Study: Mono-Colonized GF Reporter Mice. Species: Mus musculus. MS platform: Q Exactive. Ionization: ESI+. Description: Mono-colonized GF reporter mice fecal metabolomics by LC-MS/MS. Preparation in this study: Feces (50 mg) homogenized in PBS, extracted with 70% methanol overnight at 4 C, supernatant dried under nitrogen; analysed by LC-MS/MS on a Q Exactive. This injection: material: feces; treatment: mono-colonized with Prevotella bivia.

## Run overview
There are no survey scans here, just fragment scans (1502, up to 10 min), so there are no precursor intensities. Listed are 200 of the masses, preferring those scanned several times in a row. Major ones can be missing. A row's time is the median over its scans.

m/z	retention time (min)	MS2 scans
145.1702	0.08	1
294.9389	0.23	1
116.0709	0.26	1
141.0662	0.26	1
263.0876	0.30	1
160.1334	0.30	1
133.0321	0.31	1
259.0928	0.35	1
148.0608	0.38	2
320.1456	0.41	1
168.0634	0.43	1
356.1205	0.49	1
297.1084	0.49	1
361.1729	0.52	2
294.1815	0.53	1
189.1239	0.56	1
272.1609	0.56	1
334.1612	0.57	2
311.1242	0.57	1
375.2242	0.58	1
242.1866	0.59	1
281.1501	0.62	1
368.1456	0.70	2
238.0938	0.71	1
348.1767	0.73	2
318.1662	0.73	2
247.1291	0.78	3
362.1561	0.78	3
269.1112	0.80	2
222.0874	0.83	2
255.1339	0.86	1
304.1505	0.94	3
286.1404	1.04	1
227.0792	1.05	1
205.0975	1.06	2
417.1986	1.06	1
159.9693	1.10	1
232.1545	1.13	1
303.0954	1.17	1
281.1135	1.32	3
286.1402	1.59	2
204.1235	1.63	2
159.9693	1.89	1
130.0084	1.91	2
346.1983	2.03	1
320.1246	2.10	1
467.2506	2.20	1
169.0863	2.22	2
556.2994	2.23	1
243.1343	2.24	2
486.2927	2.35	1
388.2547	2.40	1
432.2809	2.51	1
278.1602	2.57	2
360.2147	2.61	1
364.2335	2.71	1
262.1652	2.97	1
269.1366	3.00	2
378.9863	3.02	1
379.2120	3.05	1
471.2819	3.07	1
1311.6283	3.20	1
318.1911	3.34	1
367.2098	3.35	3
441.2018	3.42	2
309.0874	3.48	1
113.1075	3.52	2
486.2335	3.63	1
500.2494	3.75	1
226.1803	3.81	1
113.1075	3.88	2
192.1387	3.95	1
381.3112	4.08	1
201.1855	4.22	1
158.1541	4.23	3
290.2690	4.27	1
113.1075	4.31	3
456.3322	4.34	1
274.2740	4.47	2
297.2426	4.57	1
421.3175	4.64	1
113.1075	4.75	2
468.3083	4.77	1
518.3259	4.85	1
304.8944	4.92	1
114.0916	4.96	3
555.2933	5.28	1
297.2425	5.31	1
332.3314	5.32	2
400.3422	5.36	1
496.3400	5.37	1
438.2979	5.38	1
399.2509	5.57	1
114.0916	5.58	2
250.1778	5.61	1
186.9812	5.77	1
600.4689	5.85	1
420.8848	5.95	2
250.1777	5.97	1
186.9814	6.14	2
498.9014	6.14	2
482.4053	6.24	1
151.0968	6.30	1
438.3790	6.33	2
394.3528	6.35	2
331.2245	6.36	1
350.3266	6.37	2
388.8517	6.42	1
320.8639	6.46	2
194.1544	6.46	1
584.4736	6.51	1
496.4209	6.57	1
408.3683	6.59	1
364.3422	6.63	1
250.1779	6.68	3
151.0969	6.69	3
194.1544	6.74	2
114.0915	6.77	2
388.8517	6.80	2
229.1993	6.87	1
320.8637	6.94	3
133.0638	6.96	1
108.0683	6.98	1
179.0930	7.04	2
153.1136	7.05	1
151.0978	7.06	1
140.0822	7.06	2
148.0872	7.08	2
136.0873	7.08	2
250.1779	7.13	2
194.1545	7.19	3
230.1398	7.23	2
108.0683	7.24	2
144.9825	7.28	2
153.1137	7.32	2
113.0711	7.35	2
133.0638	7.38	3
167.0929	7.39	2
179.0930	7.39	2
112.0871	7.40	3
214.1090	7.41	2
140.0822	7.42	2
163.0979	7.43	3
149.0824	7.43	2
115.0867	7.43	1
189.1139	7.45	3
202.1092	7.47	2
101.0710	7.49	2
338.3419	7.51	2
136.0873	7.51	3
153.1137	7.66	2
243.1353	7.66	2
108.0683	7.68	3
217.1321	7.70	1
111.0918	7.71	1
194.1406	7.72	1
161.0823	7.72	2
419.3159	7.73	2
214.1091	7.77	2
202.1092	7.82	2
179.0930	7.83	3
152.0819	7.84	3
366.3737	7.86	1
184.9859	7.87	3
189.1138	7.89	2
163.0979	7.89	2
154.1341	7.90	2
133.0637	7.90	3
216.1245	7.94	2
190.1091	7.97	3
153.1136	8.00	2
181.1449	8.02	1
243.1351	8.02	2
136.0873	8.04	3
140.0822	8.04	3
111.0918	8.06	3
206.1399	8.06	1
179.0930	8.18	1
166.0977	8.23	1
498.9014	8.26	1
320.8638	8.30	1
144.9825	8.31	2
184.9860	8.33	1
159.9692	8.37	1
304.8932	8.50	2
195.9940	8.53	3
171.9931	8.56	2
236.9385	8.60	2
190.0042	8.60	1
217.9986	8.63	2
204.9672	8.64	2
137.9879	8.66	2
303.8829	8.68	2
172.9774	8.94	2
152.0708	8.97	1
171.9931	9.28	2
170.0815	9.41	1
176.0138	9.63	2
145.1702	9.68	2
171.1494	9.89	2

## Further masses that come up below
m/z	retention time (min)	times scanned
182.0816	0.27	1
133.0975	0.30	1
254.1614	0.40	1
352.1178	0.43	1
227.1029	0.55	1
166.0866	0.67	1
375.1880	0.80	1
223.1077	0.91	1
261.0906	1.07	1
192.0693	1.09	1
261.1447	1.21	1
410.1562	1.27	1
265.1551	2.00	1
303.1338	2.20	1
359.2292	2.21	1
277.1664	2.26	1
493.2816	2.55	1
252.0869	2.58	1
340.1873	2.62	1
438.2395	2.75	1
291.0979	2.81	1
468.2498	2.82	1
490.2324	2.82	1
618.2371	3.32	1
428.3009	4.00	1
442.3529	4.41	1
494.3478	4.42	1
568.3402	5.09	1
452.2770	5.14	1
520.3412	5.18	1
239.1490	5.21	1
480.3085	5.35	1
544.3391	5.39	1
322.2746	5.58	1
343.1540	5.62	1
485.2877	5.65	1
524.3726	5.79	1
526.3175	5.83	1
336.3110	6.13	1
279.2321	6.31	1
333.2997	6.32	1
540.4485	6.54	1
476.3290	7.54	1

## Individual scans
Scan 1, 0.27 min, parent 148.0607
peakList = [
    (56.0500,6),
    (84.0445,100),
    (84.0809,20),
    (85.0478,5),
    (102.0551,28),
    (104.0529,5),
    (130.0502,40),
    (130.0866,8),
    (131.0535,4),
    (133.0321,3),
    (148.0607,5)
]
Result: C5H9NO4, seen as [M+H]+. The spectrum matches glutamic acid, NC(CCC(=O)O)C(=O)O (MSI level 2). A positional isomer or stereoisomer could give the same spectrum. Belongs to Organic acids and derivatives / Carboxylic acids and derivatives.
Fragment ions:
56.0500 = C3H6N+ (C2H4O4 lost)
84.0445 = C4H6NO+ (CH2O2 + H2O lost)
102.0551 = C4H8NO2+ (CH2O2 lost)
130.0502 = C5H8NO3+ (H2O lost)
148.0607 = C5H10NO4+ precursor

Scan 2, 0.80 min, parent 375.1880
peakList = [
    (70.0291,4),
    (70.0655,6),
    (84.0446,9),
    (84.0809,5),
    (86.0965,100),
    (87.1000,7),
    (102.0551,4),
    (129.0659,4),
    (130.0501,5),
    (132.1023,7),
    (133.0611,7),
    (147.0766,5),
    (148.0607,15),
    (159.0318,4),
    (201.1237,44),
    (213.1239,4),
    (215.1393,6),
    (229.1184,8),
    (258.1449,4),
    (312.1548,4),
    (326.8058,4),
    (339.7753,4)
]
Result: [M+H]+ of C15H26N4O7; a weak lead is Leu-Asn-Glu, CC(C)CC(N)C(=O)NC(CC(N)=O)C(=O)NC(CCC(=O)O)C(=O)O or something close to it.
Fragment ions:
70.0291 = C3H4NO+
70.0655 = C4H8N+
84.0446 = C4H6NO+
84.0809 = C5H10N+
86.0965 = C5H12N+
102.0551 = C4H8NO2+
130.0501 = C5H8NO3+
132.1023 = C6H14NO2+
133.0611 = C4H9N2O3+
147.0766 = C5H11N2O3+
148.0607 = C5H10NO4+
201.1237 = C9H17N2O3+
215.1393 = C10H19N2O3+
229.1184 = C10H17N2O4+
258.1449 = C11H20N3O4+

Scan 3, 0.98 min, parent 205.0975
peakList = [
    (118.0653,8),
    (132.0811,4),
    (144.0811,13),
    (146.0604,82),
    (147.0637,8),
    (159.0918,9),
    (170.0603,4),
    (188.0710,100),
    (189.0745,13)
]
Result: C11H12N2O2, seen as [M+H]+. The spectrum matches Tryptophan, NC(Cc1c[nH]c2ccccc12)C(=O)O (MSI level 2). The spectrum does not separate it from O=C(O)CNCc1c[nH]c2ccccc12. Class: Organoheterocyclic compounds / Indoles and derivatives.
Fragment ions:
118.0653 = C8H8N+ (C3H5NO2 lost)
132.0811 = C9H10N+ (C2H3NO2 lost)
144.0811 = C10H10N+ (CH3NO2 lost)
146.0604 = C9H8NO+ (C2H5NO lost)
159.0918 = C10H11N2+ (CH2O2 lost)
170.0603 = C11H8NO+ (H2O + NH3 lost)
188.0710 = C11H10NO2+ (NH3 lost)

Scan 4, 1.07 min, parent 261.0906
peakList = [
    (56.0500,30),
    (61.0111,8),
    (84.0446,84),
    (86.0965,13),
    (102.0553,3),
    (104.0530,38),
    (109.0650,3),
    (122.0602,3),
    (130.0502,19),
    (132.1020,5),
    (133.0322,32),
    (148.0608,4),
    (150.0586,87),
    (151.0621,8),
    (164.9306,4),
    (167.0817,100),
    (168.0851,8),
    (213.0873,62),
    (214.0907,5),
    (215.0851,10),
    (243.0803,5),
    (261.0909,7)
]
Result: [M+H]+, C10H16N2O4S, CSCCC(NC(=O)C1CCC(=O)N1)C(=O)O, PyroGlu-Met [level 2]. Compound class: Organic acids and derivatives / Carboxylic acids and derivatives.
Fragment ions:
84.0446 = C4H6NO+
86.0965 = C5H12N+
102.0553 = C4H8NO2+
104.0530 = C4H10NS+
122.0602 = C7H8NO+
130.0502 = C5H8NO3+
132.1020 = C6H14NO2+
133.0322 = C5H9O2S+
150.0586 = C5H12NO2S+
167.0817 = C8H11N2O2+ (C2H6O2S lost)
213.0873 = C9H13N2O4+ (CH4S lost)
215.0851 = C9H15N2O2S+ (CH2O2 lost)
243.0803 = C10H15N2O3S+ (H2O lost)
261.0909 = C10H17N2O4S+ precursor

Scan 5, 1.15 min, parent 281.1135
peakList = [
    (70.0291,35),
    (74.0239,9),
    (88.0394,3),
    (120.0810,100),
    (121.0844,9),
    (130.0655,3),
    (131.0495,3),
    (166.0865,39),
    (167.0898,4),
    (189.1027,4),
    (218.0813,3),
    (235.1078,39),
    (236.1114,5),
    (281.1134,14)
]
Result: [M+H]+ of C13H16N2O5; best candidate, uncertain: beta-aspartyl-phenylalanine, NC(CC(=O)NC(Cc1ccccc1)C(=O)O)C(=O)O.
Possible structures for C13H16N2O5 [M+H]+ (probability):
beta-aspartyl-phenylalanine, NC(CC(=O)NC(Cc1ccccc1)C(=O)O)C(=O)O, p=62%
Asp-Phe, NC(CC(=O)O)C(=O)NC(Cc1ccccc1)C(=O)O, p=5%
none of these, p=33%
Fragment ions:
70.0291 = C3H4NO+
74.0239 = C2H4NO2+
120.0810 = C8H10N+
166.0865 = C9H12NO2+
189.1027 = C11H13N2O+ (C2H4O4 lost)
235.1078 = C12H15N2O3+ (CH2O2 lost)
281.1134 = C13H17N2O5+ precursor

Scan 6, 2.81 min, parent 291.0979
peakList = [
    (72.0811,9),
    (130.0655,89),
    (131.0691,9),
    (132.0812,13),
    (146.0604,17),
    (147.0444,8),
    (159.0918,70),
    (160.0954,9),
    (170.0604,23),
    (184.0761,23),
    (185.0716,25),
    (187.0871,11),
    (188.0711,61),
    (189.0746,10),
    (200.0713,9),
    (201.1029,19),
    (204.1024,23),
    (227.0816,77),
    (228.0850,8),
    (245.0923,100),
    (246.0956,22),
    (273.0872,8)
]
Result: [M+H]+ of C14H14N2O5; best candidate, uncertain: Malonyltryptophan, O=C(O)CC(=O)NC(Cc1c[nH]c2ccccc12)C(=O)O. Likely class: Carboxylic acids and derivatives.
Possible structures for C14H14N2O5 [M+H]+ (probability):
Malonyltryptophan, O=C(O)CC(=O)NC(Cc1c[nH]c2ccccc12)C(=O)O, p=67%
none of these, p=33%
Fragment ions:
72.0811 = C4H10N+
130.0655 = C9H8N+
132.0812 = C9H10N+
146.0604 = C9H8NO+
147.0444 = C9H7O2+
159.0918 = C10H11N2+
170.0604 = C11H8NO+
184.0761 = C12H10NO+
185.0716 = C11H9N2O+
187.0871 = C11H11N2O+
188.0711 = C11H10NO2+
200.0713 = C12H10NO2+ (C2H5NO3 lost)
201.1029 = C12H13N2O+ (C2H2O4 lost)
204.1024 = C12H14NO2+ (C2HNO3 lost)
227.0816 = C13H11N2O2+ (CH2O2 + H2O lost)
245.0923 = C13H13N2O3+ (CH2O2 lost)
273.0872 = C14H13N2O4+ (H2O lost)

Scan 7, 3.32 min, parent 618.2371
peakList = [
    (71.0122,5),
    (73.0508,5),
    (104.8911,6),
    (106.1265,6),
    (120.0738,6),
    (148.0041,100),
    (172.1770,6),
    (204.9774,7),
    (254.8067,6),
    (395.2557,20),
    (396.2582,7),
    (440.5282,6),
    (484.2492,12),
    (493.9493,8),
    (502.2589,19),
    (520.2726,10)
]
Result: [M+Na]+ of C26H45NO10S2; a weak lead is 3-Sulfocholyltaurine, CC(CCC(=O)NCCS(=O)(=O)O)C1CCC2C3C(O)CC4CC(OS(=O)(=O)O)CCC4(C)C3CC(O)C12C or something close to it. Likely class: Steroids and steroid derivatives.
Possible structures for C26H45NO10S2 [M+Na]+ (probability):
3-Sulfocholyltaurine, CC(CCC(=O)NCCS(=O)(=O)O)C1CCC2C3C(O)CC4CC(OS(=O)(=O)O)CCC4(C)C3CC(O)C12C, p=13%
CC(CCC(=O)NCCS(=O)(=O)O)C1CCC2C3C(OS(=O)(=O)O)CC4CC(O)CCC4(C)C3CC(O)C12C, p=9%
CC(CCC(=O)NCCS(=O)(=O)O)C1CCC2C3C(OS(=O)(=O)O)C(O)C4CC(O)CCC4(C)C3CCC12C, p=7%
none of these, p=71%
Fragment ions:
71.0122 = C3H3O2+
520.2726 = C26H43NNaO6S+ (H2O4S lost)

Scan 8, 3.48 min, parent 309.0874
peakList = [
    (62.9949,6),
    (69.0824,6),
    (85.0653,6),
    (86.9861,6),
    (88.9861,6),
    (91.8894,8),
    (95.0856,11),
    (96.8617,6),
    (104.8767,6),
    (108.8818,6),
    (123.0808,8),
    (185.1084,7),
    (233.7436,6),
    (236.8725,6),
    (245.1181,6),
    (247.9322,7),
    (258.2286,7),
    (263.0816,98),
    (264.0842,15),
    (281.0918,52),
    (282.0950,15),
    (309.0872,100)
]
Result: [M+H]+ of C17H12N2O4, probably Flazin, O=C(O)c1cc2c([nH]c3ccccc32)c(-c2ccc(CO)o2)n1. This scan alone may not settle the call.
Possible structures for C17H12N2O4 [M+H]+ (probability):
Flazin, O=C(O)c1cc2c([nH]c3ccccc32)c(-c2ccc(CO)o2)n1, p=72%
none of these, p=28%
Fragment ions:
263.0816 = C16H11N2O2+ (CH2O2 lost)
281.0918 = C16H13N2O3+ (CO lost)
309.0872 = C17H13N2O4+ precursor

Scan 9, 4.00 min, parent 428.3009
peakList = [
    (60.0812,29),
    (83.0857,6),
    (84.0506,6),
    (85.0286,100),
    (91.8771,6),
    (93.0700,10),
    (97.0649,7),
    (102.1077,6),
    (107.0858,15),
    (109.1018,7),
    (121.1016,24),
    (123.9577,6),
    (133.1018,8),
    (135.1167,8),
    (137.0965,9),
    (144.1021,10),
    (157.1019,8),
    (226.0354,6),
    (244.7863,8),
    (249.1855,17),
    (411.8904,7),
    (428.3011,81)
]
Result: [M+H]+ of CAR 16:2;O2, C23H41NO6 (rule-based lipid annotation).
Fragment ions:
60.0812 = C3H10N+
83.0857 = C6H11+
85.0286 = C4H5O2+
93.0700 = C7H9+
97.0649 = C6H9O+
107.0858 = C8H11+
109.1018 = C8H13+
121.1016 = C9H13+
133.1018 = C10H13+
135.1167 = C10H15+
137.0965 = C9H13O+
144.1021 = C7H14NO2+
157.1019 = C12H13+
249.1855 = C16H25O2+
428.3011 = C23H42NO6+ precursor

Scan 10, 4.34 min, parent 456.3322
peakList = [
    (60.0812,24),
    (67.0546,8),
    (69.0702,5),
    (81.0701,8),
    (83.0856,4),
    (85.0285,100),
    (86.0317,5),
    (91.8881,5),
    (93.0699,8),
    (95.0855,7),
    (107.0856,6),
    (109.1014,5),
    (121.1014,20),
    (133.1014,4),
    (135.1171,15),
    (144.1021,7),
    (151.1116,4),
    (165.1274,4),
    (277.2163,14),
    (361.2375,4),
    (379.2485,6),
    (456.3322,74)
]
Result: acylcarnitine; CAR 18:2;O2; C25H45NO6; [M+H]+.
Fragment ions:
60.0812 = C3H10N+
67.0546 = C5H7+
69.0702 = C5H9+
81.0701 = C6H9+
83.0856 = C6H11+
85.0285 = C4H5O2+
93.0699 = C7H9+
95.0855 = C7H11+
107.0856 = C8H11+
109.1014 = C8H13+
121.1014 = C9H13+
133.1014 = C10H13+
135.1171 = C10H15+
144.1021 = C7H14NO2+
165.1274 = C11H17O+
277.2163 = C18H29O2+
379.2485 = C22H35O5+
456.3322 = C25H46NO6+ precursor

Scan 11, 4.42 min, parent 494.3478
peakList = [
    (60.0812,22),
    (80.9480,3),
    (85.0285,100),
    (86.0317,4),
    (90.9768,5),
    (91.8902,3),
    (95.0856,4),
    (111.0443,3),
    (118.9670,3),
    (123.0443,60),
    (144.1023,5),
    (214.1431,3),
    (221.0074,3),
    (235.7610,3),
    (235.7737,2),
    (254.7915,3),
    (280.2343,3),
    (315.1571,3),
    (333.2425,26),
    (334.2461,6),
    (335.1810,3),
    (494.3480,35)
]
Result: Fragments are those of a acylcarnitine. Mass fits CAR 21:4;O2, C28H47NO6, as [M+H]+.
Fragment ions:
60.0812 = C3H10N+
85.0285 = C4H5O2+
95.0856 = C7H11+
123.0443 = C7H7O2+
144.1023 = C7H14NO2+
333.2425 = C21H33O3+
494.3480 = C28H48NO6+ precursor

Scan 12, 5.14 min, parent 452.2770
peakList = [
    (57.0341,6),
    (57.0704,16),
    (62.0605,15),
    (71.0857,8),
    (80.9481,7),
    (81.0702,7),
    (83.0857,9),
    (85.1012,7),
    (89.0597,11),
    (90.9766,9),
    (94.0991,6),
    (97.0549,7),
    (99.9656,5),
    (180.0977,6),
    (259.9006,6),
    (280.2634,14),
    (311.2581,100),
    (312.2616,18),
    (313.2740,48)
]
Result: [M+H]+ of LPE 16:1, C21H42NO7P (rule-based lipid annotation).
Fragment ions:
57.0341 = C3H5O+
57.0704 = C4H9+
62.0605 = C2H8NO+
71.0857 = C5H11+
81.0702 = C6H9+
83.0857 = C6H11+
85.1012 = C6H13+
89.0597 = C4H9O2+
280.2634 = C18H34NO+
311.2581 = C19H35O3+
313.2740 = C19H37O3+

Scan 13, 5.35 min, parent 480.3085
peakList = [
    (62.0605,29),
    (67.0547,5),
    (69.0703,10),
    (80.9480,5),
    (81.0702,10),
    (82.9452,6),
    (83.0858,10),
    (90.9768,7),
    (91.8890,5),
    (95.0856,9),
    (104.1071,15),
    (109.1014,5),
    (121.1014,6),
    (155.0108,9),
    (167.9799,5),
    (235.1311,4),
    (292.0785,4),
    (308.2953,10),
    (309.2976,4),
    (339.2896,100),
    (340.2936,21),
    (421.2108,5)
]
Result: Level 3: LPE 18:1 | C23H46NO7P | [M+H]+. The chain is known only by its carbons and double bonds.
Fragment ions:
62.0605 = C2H8NO+
67.0547 = C5H7+
69.0703 = C5H9+
81.0702 = C6H9+
83.0858 = C6H11+
95.0856 = C7H11+
109.1014 = C8H13+
121.1014 = C9H13+
155.0108 = C3H8O5P+
308.2953 = C20H38NO+
339.2896 = C21H39O3+

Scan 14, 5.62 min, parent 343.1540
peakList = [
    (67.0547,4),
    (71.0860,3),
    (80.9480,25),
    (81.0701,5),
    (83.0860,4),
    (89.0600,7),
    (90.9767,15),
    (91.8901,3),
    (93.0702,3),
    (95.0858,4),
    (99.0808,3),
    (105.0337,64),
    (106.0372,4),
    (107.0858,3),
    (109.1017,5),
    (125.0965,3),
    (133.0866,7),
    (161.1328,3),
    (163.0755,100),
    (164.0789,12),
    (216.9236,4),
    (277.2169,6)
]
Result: [M+H]+ of C20H22O5; a weak lead is Di(propylene glycol) dibenzoate, CC(COCC(C)OC(=O)c1ccccc1)OC(=O)c1ccccc1 or something close to it. Likely class: Benzene and substituted derivatives.
Possible structures for C20H22O5 [M+H]+ (probability):
Di(propylene glycol) dibenzoate, CC(COCC(C)OC(=O)c1ccccc1)OC(=O)c1ccccc1, p=30%
2-(2-benzoyloxypropoxy)propyl benzoate, CC(COC(=O)c1ccccc1)OCC(C)OC(=O)c1ccccc1, p=18%
3-(3-benzoyloxypropoxy)propyl benzoate, O=C(OCCCOCCCOC(=O)c1ccccc1)c1ccccc1, p=9%
1-(1-benzoyloxypropoxy)propyl benzoate, CCC(OC(=O)c1ccccc1)OC(CC)OC(=O)c1ccccc1, p=4%
none of these, p=39%
Fragment ions:
81.0701 = C6H9+
105.0337 = C7H5O+
109.1017 = C8H13+
163.0755 = C10H11O2+

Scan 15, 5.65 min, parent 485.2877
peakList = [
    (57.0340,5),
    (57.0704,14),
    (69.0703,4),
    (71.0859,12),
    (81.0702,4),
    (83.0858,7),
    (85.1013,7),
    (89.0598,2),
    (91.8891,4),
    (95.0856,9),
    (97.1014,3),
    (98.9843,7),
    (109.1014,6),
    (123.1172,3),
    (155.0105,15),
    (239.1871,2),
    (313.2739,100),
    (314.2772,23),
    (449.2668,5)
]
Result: Tentatively the lipid LPG 16:0 (C22H45O9P, [M+H]+).
Fragment ions:
57.0340 = C3H5O+
57.0704 = C4H9+
71.0859 = C5H11+
83.0858 = C6H11+
85.1013 = C6H13+
95.0856 = C7H11+
98.9843 = H4O4P+
109.1014 = C8H13+
155.0105 = C3H8O5P+
313.2739 = C19H37O3+
449.2668 = C22H42O7P+ (2 H2O lost)

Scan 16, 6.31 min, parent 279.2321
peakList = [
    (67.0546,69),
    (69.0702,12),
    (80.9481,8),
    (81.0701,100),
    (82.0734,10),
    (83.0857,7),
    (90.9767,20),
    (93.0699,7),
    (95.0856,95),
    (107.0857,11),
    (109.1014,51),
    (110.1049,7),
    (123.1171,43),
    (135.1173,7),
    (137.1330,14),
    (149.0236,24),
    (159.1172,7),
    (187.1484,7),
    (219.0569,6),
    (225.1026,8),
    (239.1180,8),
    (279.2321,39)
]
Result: Tentatively the lipid FA 18:2;O (C18H32O3, [M+H-H2O]+).
Fragment ions:
67.0546 = C5H7+
69.0702 = C5H9+
81.0701 = C6H9+
83.0857 = C6H11+
93.0699 = C7H9+
95.0856 = C7H11+
107.0857 = C8H11+
109.1014 = C8H13+
123.1171 = C9H15+
135.1173 = C10H15+
137.1330 = C10H17+
279.2321 = C18H31O2+ precursor

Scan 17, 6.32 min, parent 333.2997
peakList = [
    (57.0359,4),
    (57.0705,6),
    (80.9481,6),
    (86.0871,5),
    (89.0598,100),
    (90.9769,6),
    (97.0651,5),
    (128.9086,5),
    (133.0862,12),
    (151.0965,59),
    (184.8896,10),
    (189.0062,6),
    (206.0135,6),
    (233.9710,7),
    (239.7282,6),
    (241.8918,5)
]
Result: [M+H]+ of C19H40O4; a weak lead is 2-[2-(2-tridecoxyethoxy)ethoxy]ethanol, CCCCCCCCCCCCCOCCOCCOCCO or something close to it. Likely class: Organooxygen compounds.
Fragment ions:
57.0705 = C4H9+
97.0651 = C6H9O+
151.0965 = C6H15O4+

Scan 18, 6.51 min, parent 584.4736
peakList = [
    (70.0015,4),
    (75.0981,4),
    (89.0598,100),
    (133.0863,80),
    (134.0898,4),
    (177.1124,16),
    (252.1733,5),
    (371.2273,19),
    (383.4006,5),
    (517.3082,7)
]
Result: [M+NH4]+ of C30H62O9; a weak lead is CCCCCCCCCCCCCCOCCOCCOCCOCCOCCOCCOCCOCCO or something close to it. Likely class: Organooxygen compounds.
Fragment ions:
89.0598 = C4H9O2+
133.0863 = C6H13O3+
177.1124 = C8H17O4+
371.2273 = C16H35O9+

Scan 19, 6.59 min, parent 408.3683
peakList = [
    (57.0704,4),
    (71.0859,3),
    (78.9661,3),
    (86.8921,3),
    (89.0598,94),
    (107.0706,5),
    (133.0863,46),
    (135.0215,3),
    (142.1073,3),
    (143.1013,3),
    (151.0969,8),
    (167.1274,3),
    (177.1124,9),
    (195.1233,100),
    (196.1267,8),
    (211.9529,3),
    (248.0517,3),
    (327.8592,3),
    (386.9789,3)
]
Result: [M+NH4]+ of C22H46O5; a weak lead is 2-[2-[2-(2-tetradecoxyethoxy)ethoxy]ethoxy]ethanol, CCCCCCCCCCCCCCOCCOCCOCCOCCO or something close to it. Likely class: Organooxygen compounds.
Fragment ions:
107.0706 = C4H11O3+
151.0969 = C6H15O4+
195.1233 = C8H19O5+

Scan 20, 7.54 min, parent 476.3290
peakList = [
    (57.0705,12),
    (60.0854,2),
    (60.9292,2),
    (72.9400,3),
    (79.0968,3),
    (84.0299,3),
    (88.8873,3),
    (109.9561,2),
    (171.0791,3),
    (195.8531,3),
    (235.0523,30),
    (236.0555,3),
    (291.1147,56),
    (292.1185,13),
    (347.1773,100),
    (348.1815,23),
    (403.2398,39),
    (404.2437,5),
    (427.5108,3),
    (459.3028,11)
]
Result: [M+NH4]+ of C28H43O3P; best candidate, uncertain: bis(2,4-ditert-butylphenyl) hydrogen phosphite, CC(C)(C)c1ccc(OP(O)Oc2ccc(C(C)(C)C)cc2C(C)(C)C)c(C(C)(C)C)c1. Likely class: Benzene and substituted derivatives.
Possible structures for C28H43O3P [M+NH4]+ (probability):
bis(2,4-ditert-butylphenyl) hydrogen phosphite, CC(C)(C)c1ccc(OP(O)Oc2ccc(C(C)(C)C)cc2C(C)(C)C)c(C(C)(C)C)c1, p=59%
none of these, p=41%
Fragment ions:
57.0705 = C4H9+
235.0523 = C12H12O3P+
291.1147 = C16H20O3P+
347.1773 = C20H28O3P+
403.2398 = C24H36O3P+ (C4H11N lost)
459.3028 = C28H44O3P+ (NH3 lost)

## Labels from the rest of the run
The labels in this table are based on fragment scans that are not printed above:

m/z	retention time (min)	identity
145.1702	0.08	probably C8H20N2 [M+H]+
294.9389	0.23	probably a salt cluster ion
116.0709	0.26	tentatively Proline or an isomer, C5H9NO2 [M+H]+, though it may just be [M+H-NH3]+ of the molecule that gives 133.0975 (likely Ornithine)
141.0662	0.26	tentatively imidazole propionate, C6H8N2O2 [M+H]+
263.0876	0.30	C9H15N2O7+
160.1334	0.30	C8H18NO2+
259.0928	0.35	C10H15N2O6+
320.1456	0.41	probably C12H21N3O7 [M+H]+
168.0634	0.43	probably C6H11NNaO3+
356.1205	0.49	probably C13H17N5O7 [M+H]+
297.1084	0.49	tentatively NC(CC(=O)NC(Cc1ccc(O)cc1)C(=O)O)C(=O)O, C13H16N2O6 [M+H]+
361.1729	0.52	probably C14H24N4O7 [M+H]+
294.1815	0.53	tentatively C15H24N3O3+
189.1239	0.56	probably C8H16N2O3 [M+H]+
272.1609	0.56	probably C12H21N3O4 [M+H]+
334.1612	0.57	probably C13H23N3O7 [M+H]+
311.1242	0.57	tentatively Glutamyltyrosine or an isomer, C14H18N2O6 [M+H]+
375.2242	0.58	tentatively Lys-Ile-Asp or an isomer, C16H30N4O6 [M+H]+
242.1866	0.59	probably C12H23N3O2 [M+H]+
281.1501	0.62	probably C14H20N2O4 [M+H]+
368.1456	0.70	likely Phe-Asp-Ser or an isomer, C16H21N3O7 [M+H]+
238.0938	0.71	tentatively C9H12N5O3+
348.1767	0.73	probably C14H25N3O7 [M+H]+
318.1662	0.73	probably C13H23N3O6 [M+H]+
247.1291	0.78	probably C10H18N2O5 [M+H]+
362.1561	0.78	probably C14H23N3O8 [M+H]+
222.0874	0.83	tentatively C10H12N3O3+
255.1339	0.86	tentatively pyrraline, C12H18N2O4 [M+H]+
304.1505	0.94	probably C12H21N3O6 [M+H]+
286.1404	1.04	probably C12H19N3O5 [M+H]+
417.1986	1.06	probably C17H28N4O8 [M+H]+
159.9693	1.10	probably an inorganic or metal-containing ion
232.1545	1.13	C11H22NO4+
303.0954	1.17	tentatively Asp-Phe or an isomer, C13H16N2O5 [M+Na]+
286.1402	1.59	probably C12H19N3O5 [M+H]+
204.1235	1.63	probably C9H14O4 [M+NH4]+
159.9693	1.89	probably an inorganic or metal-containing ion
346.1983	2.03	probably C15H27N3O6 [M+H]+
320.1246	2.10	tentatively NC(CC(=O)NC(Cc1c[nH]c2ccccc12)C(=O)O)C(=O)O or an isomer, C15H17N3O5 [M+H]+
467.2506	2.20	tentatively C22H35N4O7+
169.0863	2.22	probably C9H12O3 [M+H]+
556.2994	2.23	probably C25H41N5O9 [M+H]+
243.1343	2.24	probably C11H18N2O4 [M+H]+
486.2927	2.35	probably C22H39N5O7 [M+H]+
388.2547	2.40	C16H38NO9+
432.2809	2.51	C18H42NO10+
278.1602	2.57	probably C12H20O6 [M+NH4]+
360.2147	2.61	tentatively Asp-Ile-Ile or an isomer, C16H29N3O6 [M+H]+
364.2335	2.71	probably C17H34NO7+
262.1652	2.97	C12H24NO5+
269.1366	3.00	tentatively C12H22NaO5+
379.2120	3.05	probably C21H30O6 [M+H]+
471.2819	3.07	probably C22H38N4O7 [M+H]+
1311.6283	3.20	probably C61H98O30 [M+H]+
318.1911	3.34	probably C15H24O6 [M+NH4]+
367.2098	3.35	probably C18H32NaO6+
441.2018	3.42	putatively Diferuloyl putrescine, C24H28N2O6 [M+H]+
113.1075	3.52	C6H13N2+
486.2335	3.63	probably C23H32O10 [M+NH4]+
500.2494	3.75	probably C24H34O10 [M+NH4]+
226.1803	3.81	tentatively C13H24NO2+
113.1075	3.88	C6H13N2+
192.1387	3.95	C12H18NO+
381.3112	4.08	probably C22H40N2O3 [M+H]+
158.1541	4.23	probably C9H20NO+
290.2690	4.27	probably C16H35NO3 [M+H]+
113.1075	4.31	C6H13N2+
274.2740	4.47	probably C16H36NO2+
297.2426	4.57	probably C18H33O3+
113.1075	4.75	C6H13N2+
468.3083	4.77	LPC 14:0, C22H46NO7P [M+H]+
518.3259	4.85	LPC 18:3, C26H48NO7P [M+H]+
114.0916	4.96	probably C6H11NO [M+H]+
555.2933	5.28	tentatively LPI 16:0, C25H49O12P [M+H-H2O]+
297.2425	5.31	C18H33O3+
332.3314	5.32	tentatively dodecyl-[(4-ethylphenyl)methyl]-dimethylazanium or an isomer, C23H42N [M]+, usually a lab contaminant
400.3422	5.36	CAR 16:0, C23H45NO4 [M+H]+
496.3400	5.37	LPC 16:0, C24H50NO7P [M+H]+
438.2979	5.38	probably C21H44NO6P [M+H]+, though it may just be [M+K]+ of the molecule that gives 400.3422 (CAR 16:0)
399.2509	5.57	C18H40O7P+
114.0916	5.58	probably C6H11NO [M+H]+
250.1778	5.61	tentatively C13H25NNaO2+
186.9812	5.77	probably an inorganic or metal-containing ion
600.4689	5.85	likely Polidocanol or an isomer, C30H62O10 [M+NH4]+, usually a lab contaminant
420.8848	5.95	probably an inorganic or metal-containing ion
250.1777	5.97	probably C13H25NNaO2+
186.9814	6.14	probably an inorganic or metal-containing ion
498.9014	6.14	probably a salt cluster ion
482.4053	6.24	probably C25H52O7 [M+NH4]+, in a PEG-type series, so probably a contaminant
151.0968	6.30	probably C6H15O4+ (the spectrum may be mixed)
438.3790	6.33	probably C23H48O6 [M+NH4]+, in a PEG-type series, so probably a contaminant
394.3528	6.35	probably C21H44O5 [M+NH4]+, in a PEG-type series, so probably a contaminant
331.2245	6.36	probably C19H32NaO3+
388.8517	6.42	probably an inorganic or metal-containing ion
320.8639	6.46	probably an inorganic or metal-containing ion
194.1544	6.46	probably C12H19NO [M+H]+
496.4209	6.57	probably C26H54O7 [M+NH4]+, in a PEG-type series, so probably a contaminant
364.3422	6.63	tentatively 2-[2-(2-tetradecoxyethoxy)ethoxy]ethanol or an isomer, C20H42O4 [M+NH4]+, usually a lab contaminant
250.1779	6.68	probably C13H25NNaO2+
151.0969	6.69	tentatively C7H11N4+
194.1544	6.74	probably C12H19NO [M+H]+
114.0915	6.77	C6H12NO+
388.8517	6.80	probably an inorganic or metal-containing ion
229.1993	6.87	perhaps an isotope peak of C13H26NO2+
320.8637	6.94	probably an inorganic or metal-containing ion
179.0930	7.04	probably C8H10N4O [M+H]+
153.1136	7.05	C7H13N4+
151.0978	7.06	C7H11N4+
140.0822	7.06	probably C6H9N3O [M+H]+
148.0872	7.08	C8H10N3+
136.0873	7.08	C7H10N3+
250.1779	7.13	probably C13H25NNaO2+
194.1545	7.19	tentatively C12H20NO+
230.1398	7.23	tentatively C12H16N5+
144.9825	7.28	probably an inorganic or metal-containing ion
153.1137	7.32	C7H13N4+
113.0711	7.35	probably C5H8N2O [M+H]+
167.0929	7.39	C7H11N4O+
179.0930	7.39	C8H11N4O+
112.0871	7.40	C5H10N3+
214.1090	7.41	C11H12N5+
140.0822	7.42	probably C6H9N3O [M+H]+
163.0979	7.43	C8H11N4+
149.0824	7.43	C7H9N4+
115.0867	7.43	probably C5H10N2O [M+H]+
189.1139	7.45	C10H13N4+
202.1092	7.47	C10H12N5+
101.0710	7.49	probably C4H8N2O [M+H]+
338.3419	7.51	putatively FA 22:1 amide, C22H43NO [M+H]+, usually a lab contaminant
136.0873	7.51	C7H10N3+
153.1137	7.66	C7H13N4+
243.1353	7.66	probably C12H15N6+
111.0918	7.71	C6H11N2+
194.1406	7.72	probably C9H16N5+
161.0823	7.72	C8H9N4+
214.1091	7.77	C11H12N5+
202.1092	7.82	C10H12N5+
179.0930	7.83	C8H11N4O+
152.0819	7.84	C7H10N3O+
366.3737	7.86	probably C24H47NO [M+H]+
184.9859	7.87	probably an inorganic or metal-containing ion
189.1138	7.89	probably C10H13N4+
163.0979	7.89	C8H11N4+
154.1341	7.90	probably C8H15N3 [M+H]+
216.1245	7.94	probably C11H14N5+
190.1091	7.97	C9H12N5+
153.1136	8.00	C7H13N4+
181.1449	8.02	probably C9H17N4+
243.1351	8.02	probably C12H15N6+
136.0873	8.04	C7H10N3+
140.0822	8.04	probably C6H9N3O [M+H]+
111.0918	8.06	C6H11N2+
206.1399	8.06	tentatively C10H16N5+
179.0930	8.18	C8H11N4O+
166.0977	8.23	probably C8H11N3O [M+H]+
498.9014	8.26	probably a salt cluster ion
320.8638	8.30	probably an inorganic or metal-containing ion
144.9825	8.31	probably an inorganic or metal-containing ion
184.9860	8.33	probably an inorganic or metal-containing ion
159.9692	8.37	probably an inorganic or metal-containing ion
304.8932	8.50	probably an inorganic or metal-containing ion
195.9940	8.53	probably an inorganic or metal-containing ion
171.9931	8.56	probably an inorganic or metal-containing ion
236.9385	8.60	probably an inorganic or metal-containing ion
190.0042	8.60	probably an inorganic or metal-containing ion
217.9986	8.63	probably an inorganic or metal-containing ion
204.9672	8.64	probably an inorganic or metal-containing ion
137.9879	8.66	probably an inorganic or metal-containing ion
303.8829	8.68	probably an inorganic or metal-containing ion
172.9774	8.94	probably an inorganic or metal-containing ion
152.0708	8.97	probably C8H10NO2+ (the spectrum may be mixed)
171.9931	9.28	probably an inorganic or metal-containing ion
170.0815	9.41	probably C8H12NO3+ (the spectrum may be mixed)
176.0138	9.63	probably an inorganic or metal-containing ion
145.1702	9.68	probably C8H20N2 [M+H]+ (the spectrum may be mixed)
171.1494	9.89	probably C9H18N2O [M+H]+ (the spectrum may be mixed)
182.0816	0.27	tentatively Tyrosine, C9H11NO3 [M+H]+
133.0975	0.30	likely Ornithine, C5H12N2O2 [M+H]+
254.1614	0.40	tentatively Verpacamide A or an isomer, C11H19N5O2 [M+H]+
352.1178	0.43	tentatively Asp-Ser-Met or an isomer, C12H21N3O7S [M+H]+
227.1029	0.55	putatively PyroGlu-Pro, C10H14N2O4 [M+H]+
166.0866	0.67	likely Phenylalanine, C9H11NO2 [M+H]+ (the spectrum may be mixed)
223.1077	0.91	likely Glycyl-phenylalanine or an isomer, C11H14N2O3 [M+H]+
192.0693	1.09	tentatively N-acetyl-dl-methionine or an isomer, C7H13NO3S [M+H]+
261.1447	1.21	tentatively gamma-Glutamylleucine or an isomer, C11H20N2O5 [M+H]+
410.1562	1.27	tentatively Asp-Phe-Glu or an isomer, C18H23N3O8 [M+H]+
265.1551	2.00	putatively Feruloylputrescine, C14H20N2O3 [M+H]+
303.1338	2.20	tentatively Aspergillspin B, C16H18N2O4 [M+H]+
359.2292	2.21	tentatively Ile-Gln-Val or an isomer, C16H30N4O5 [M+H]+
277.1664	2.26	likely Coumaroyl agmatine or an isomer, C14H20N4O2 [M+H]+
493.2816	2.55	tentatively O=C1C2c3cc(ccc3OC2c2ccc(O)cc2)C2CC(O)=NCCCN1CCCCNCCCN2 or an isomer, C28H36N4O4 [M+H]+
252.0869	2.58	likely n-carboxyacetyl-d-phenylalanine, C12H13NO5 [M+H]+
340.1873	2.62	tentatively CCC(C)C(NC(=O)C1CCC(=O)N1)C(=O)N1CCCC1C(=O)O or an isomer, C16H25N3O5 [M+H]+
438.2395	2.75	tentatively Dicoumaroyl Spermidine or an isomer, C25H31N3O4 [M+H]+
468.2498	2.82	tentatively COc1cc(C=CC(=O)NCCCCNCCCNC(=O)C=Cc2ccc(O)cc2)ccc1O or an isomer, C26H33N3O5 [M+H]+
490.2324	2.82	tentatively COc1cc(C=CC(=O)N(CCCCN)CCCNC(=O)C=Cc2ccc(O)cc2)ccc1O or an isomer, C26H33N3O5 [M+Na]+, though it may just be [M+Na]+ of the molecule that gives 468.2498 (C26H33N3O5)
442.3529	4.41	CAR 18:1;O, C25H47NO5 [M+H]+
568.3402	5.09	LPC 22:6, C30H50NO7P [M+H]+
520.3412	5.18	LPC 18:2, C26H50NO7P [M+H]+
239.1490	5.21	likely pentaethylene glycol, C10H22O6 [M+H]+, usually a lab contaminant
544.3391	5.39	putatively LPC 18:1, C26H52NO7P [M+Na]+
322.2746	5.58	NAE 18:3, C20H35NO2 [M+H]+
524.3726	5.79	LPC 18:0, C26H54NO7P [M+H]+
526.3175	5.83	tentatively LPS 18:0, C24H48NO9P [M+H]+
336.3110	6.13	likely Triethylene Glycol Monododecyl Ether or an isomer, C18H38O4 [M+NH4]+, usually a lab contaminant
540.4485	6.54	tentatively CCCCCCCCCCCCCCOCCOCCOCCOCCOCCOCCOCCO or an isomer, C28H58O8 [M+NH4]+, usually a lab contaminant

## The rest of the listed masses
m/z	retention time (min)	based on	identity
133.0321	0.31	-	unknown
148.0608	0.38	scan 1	putatively glutamic acid, C5H9NO4 [M+H]+
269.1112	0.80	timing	probably [M+Na]+ of the molecule that gives 247.1291 (C10H18N2O5)
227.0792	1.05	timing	probably [M+Na]+ of the molecule that gives 205.0975 (putatively Tryptophan or an isomer)
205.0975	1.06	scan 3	putatively Tryptophan or an isomer, C11H12N2O2 [M+H]+
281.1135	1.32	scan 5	tentatively beta-aspartyl-phenylalanine, C13H16N2O5 [M+H]+
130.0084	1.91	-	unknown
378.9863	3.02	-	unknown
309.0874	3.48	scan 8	likely Flazin, C17H12N2O4 [M+H]+
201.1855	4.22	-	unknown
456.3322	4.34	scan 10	CAR 18:2;O2, C25H45NO6 [M+H]+
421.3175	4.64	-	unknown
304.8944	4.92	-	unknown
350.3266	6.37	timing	probably [M+NH4]+ of the molecule that gives 333.2997 (tentatively 2-[2-(2-tridecoxyethoxy)ethoxy]ethanol or an isomer), usually a lab contaminant
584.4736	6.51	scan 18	tentatively CCCCCCCCCCCCCCOCCOCCOCCOCCOCCOCCOCCOCCO or an isomer, C30H62O9 [M+NH4]+, usually a lab contaminant
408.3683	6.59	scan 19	tentatively 2-[2-[2-(2-tetradecoxyethoxy)ethoxy]ethoxy]ethanol or an isomer, C22H46O5 [M+NH4]+, usually a lab contaminant
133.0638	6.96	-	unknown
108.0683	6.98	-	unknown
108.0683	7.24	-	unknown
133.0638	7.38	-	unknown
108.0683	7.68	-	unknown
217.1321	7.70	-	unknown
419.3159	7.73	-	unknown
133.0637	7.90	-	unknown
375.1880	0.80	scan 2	tentatively Leu-Asn-Glu or an isomer, C15H26N4O7 [M+H]+
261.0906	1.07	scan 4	putatively PyroGlu-Met, C10H16N2O4S [M+H]+
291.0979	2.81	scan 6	tentatively Malonyltryptophan, C14H14N2O5 [M+H]+
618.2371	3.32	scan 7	tentatively 3-Sulfocholyltaurine or an isomer, C26H45NO10S2 [M+Na]+
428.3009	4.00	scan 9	CAR 16:2;O2, C23H41NO6 [M+H]+
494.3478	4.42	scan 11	CAR 21:4;O2, C28H47NO6 [M+H]+
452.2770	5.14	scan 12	LPE 16:1, C21H42NO7P [M+H]+
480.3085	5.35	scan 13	LPE 18:1, C23H46NO7P [M+H]+
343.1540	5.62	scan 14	tentatively Di(propylene glycol) dibenzoate or an isomer, C20H22O5 [M+H]+, usually a lab contaminant
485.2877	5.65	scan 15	tentatively LPG 16:0, C22H45O9P [M+H]+
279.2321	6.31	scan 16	tentatively FA 18:2;O, C18H32O3 [M+H-H2O]+
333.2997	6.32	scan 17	tentatively 2-[2-(2-tridecoxyethoxy)ethoxy]ethanol or an isomer, C19H40O4 [M+H]+, usually a lab contaminant
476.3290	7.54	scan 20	tentatively bis(2,4-ditert-butylphenyl) hydrogen phosphite, C28H43O3P [M+NH4]+, usually a lab contaminant

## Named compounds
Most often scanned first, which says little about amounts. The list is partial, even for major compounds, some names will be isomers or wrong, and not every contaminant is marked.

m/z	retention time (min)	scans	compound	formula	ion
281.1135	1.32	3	tentatively beta-aspartyl-phenylalanine	C13H16N2O5	[M+H]+
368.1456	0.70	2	likely Phe-Asp-Ser or an isomer	C16H21N3O7	[M+H]+
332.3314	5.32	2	tentatively dodecyl-[(4-ethylphenyl)methyl]-dimethylazanium or an isomer, usually a lab contaminant	C23H42N	[M]+
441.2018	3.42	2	putatively Diferuloyl putrescine	C24H28N2O6	[M+H]+
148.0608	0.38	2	putatively glutamic acid	C5H9NO4	[M+H]+
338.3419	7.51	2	putatively FA 22:1 amide, usually a lab contaminant	C22H43NO	[M+H]+
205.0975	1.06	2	putatively Tryptophan or an isomer	C11H12N2O2	[M+H]+
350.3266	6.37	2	tentatively 2-[2-(2-tridecoxyethoxy)ethoxy]ethanol or an isomer, usually a lab contaminant	C19H40O4	probably [M+NH4]+
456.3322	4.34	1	CAR 18:2;O2	C25H45NO6	[M+H]+
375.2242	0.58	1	tentatively Lys-Ile-Asp or an isomer	C16H30N4O6	[M+H]+
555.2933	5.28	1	tentatively LPI 16:0	C25H49O12P	[M+H-H2O]+
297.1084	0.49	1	tentatively NC(CC(=O)NC(Cc1ccc(O)cc1)C(=O)O)C(=O)O	C13H16N2O6	[M+H]+
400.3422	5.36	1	CAR 16:0	C23H45NO4	[M+H]+
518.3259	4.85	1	LPC 18:3	C26H48NO7P	[M+H]+
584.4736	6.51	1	tentatively CCCCCCCCCCCCCCOCCOCCOCCOCCOCCOCCOCCOCCO or an isomer, usually a lab contaminant	C30H62O9	[M+NH4]+
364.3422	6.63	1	tentatively 2-[2-(2-tetradecoxyethoxy)ethoxy]ethanol or an isomer, usually a lab contaminant	C20H42O4	[M+NH4]+
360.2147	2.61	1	tentatively Asp-Ile-Ile or an isomer	C16H29N3O6	[M+H]+
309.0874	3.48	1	likely Flazin	C17H12N2O4	[M+H]+
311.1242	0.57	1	tentatively Glutamyltyrosine or an isomer	C14H18N2O6	[M+H]+
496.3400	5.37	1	LPC 16:0	C24H50NO7P	[M+H]+
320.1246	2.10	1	tentatively NC(CC(=O)NC(Cc1c[nH]c2ccccc12)C(=O)O)C(=O)O or an isomer	C15H17N3O5	[M+H]+
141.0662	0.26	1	tentatively imidazole propionate	C6H8N2O2	[M+H]+
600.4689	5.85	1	likely Polidocanol or an isomer, usually a lab contaminant	C30H62O10	[M+NH4]+
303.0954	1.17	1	tentatively Asp-Phe or an isomer	C13H16N2O5	[M+Na]+
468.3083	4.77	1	LPC 14:0	C22H46NO7P	[M+H]+
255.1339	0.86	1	tentatively pyrraline	C12H18N2O4	[M+H]+
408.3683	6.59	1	tentatively 2-[2-[2-(2-tetradecoxyethoxy)ethoxy]ethoxy]ethanol or an isomer, usually a lab contaminant	C22H46O5	[M+NH4]+
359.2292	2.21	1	tentatively Ile-Gln-Val or an isomer	C16H30N4O5	[M+H]+
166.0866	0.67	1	likely Phenylalanine (the spectrum may be mixed)	C9H11NO2	[M+H]+
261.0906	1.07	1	putatively PyroGlu-Met	C10H16N2O4S	[M+H]+
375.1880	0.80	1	tentatively Leu-Asn-Glu or an isomer	C15H26N4O7	[M+H]+
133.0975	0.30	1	likely Ornithine	C5H12N2O2	[M+H]+
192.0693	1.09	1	tentatively N-acetyl-dl-methionine or an isomer	C7H13NO3S	[M+H]+
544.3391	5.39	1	putatively LPC 18:1	C26H52NO7P	[M+Na]+
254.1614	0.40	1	tentatively Verpacamide A or an isomer	C11H19N5O2	[M+H]+
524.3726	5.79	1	LPC 18:0	C26H54NO7P	[M+H]+
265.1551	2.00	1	putatively Feruloylputrescine	C14H20N2O3	[M+H]+
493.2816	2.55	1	tentatively O=C1C2c3cc(ccc3OC2c2ccc(O)cc2)C2CC(O)=NCCCN1CCCCNCCCN2 or an isomer	C28H36N4O4	[M+H]+
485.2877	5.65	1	tentatively LPG 16:0	C22H45O9P	[M+H]+
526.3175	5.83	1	tentatively LPS 18:0	C24H48NO9P	[M+H]+
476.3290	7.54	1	tentatively bis(2,4-ditert-butylphenyl) hydrogen phosphite, usually a lab contaminant	C28H43O3P	[M+NH4]+
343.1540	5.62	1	tentatively Di(propylene glycol) dibenzoate or an isomer, usually a lab contaminant	C20H22O5	[M+H]+
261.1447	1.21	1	tentatively gamma-Glutamylleucine or an isomer	C11H20N2O5	[M+H]+
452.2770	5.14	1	LPE 16:1	C21H42NO7P	[M+H]+
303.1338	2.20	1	tentatively Aspergillspin B	C16H18N2O4	[M+H]+
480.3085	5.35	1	LPE 18:1	C23H46NO7P	[M+H]+
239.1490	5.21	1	likely pentaethylene glycol, usually a lab contaminant	C10H22O6	[M+H]+
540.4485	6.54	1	tentatively CCCCCCCCCCCCCCOCCOCCOCCOCCOCCOCCOCCO or an isomer, usually a lab contaminant	C28H58O8	[M+NH4]+
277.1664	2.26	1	likely Coumaroyl agmatine or an isomer	C14H20N4O2	[M+H]+
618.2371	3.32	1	tentatively 3-Sulfocholyltaurine or an isomer	C26H45NO10S2	[M+Na]+
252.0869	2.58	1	likely n-carboxyacetyl-d-phenylalanine	C12H13NO5	[M+H]+
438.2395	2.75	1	tentatively Dicoumaroyl Spermidine or an isomer	C25H31N3O4	[M+H]+
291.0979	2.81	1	tentatively Malonyltryptophan	C14H14N2O5	[M+H]+
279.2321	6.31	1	tentatively FA 18:2;O	C18H32O3	[M+H-H2O]+
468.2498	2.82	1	tentatively COc1cc(C=CC(=O)NCCCCNCCCNC(=O)C=Cc2ccc(O)cc2)ccc1O or an isomer	C26H33N3O5	[M+H]+
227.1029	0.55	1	putatively PyroGlu-Pro	C10H14N2O4	[M+H]+
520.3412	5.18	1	LPC 18:2	C26H50NO7P	[M+H]+
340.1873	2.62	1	tentatively CCC(C)C(NC(=O)C1CCC(=O)N1)C(=O)N1CCCC1C(=O)O or an isomer	C16H25N3O5	[M+H]+
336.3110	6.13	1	likely Triethylene Glycol Monododecyl Ether or an isomer, usually a lab contaminant	C18H38O4	[M+NH4]+
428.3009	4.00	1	CAR 16:2;O2	C23H41NO6	[M+H]+
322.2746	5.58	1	NAE 18:3	C20H35NO2	[M+H]+
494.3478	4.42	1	CAR 21:4;O2	C28H47NO6	[M+H]+
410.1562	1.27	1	tentatively Asp-Phe-Glu or an isomer	C18H23N3O8	[M+H]+
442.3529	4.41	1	CAR 18:1;O	C25H47NO5	[M+H]+
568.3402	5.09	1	LPC 22:6	C30H50NO7P	[M+H]+
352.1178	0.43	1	tentatively Asp-Ser-Met or an isomer	C12H21N3O7S	[M+H]+
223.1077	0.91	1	likely Glycyl-phenylalanine or an isomer	C11H14N2O3	[M+H]+
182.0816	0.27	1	tentatively Tyrosine	C9H11NO3	[M+H]+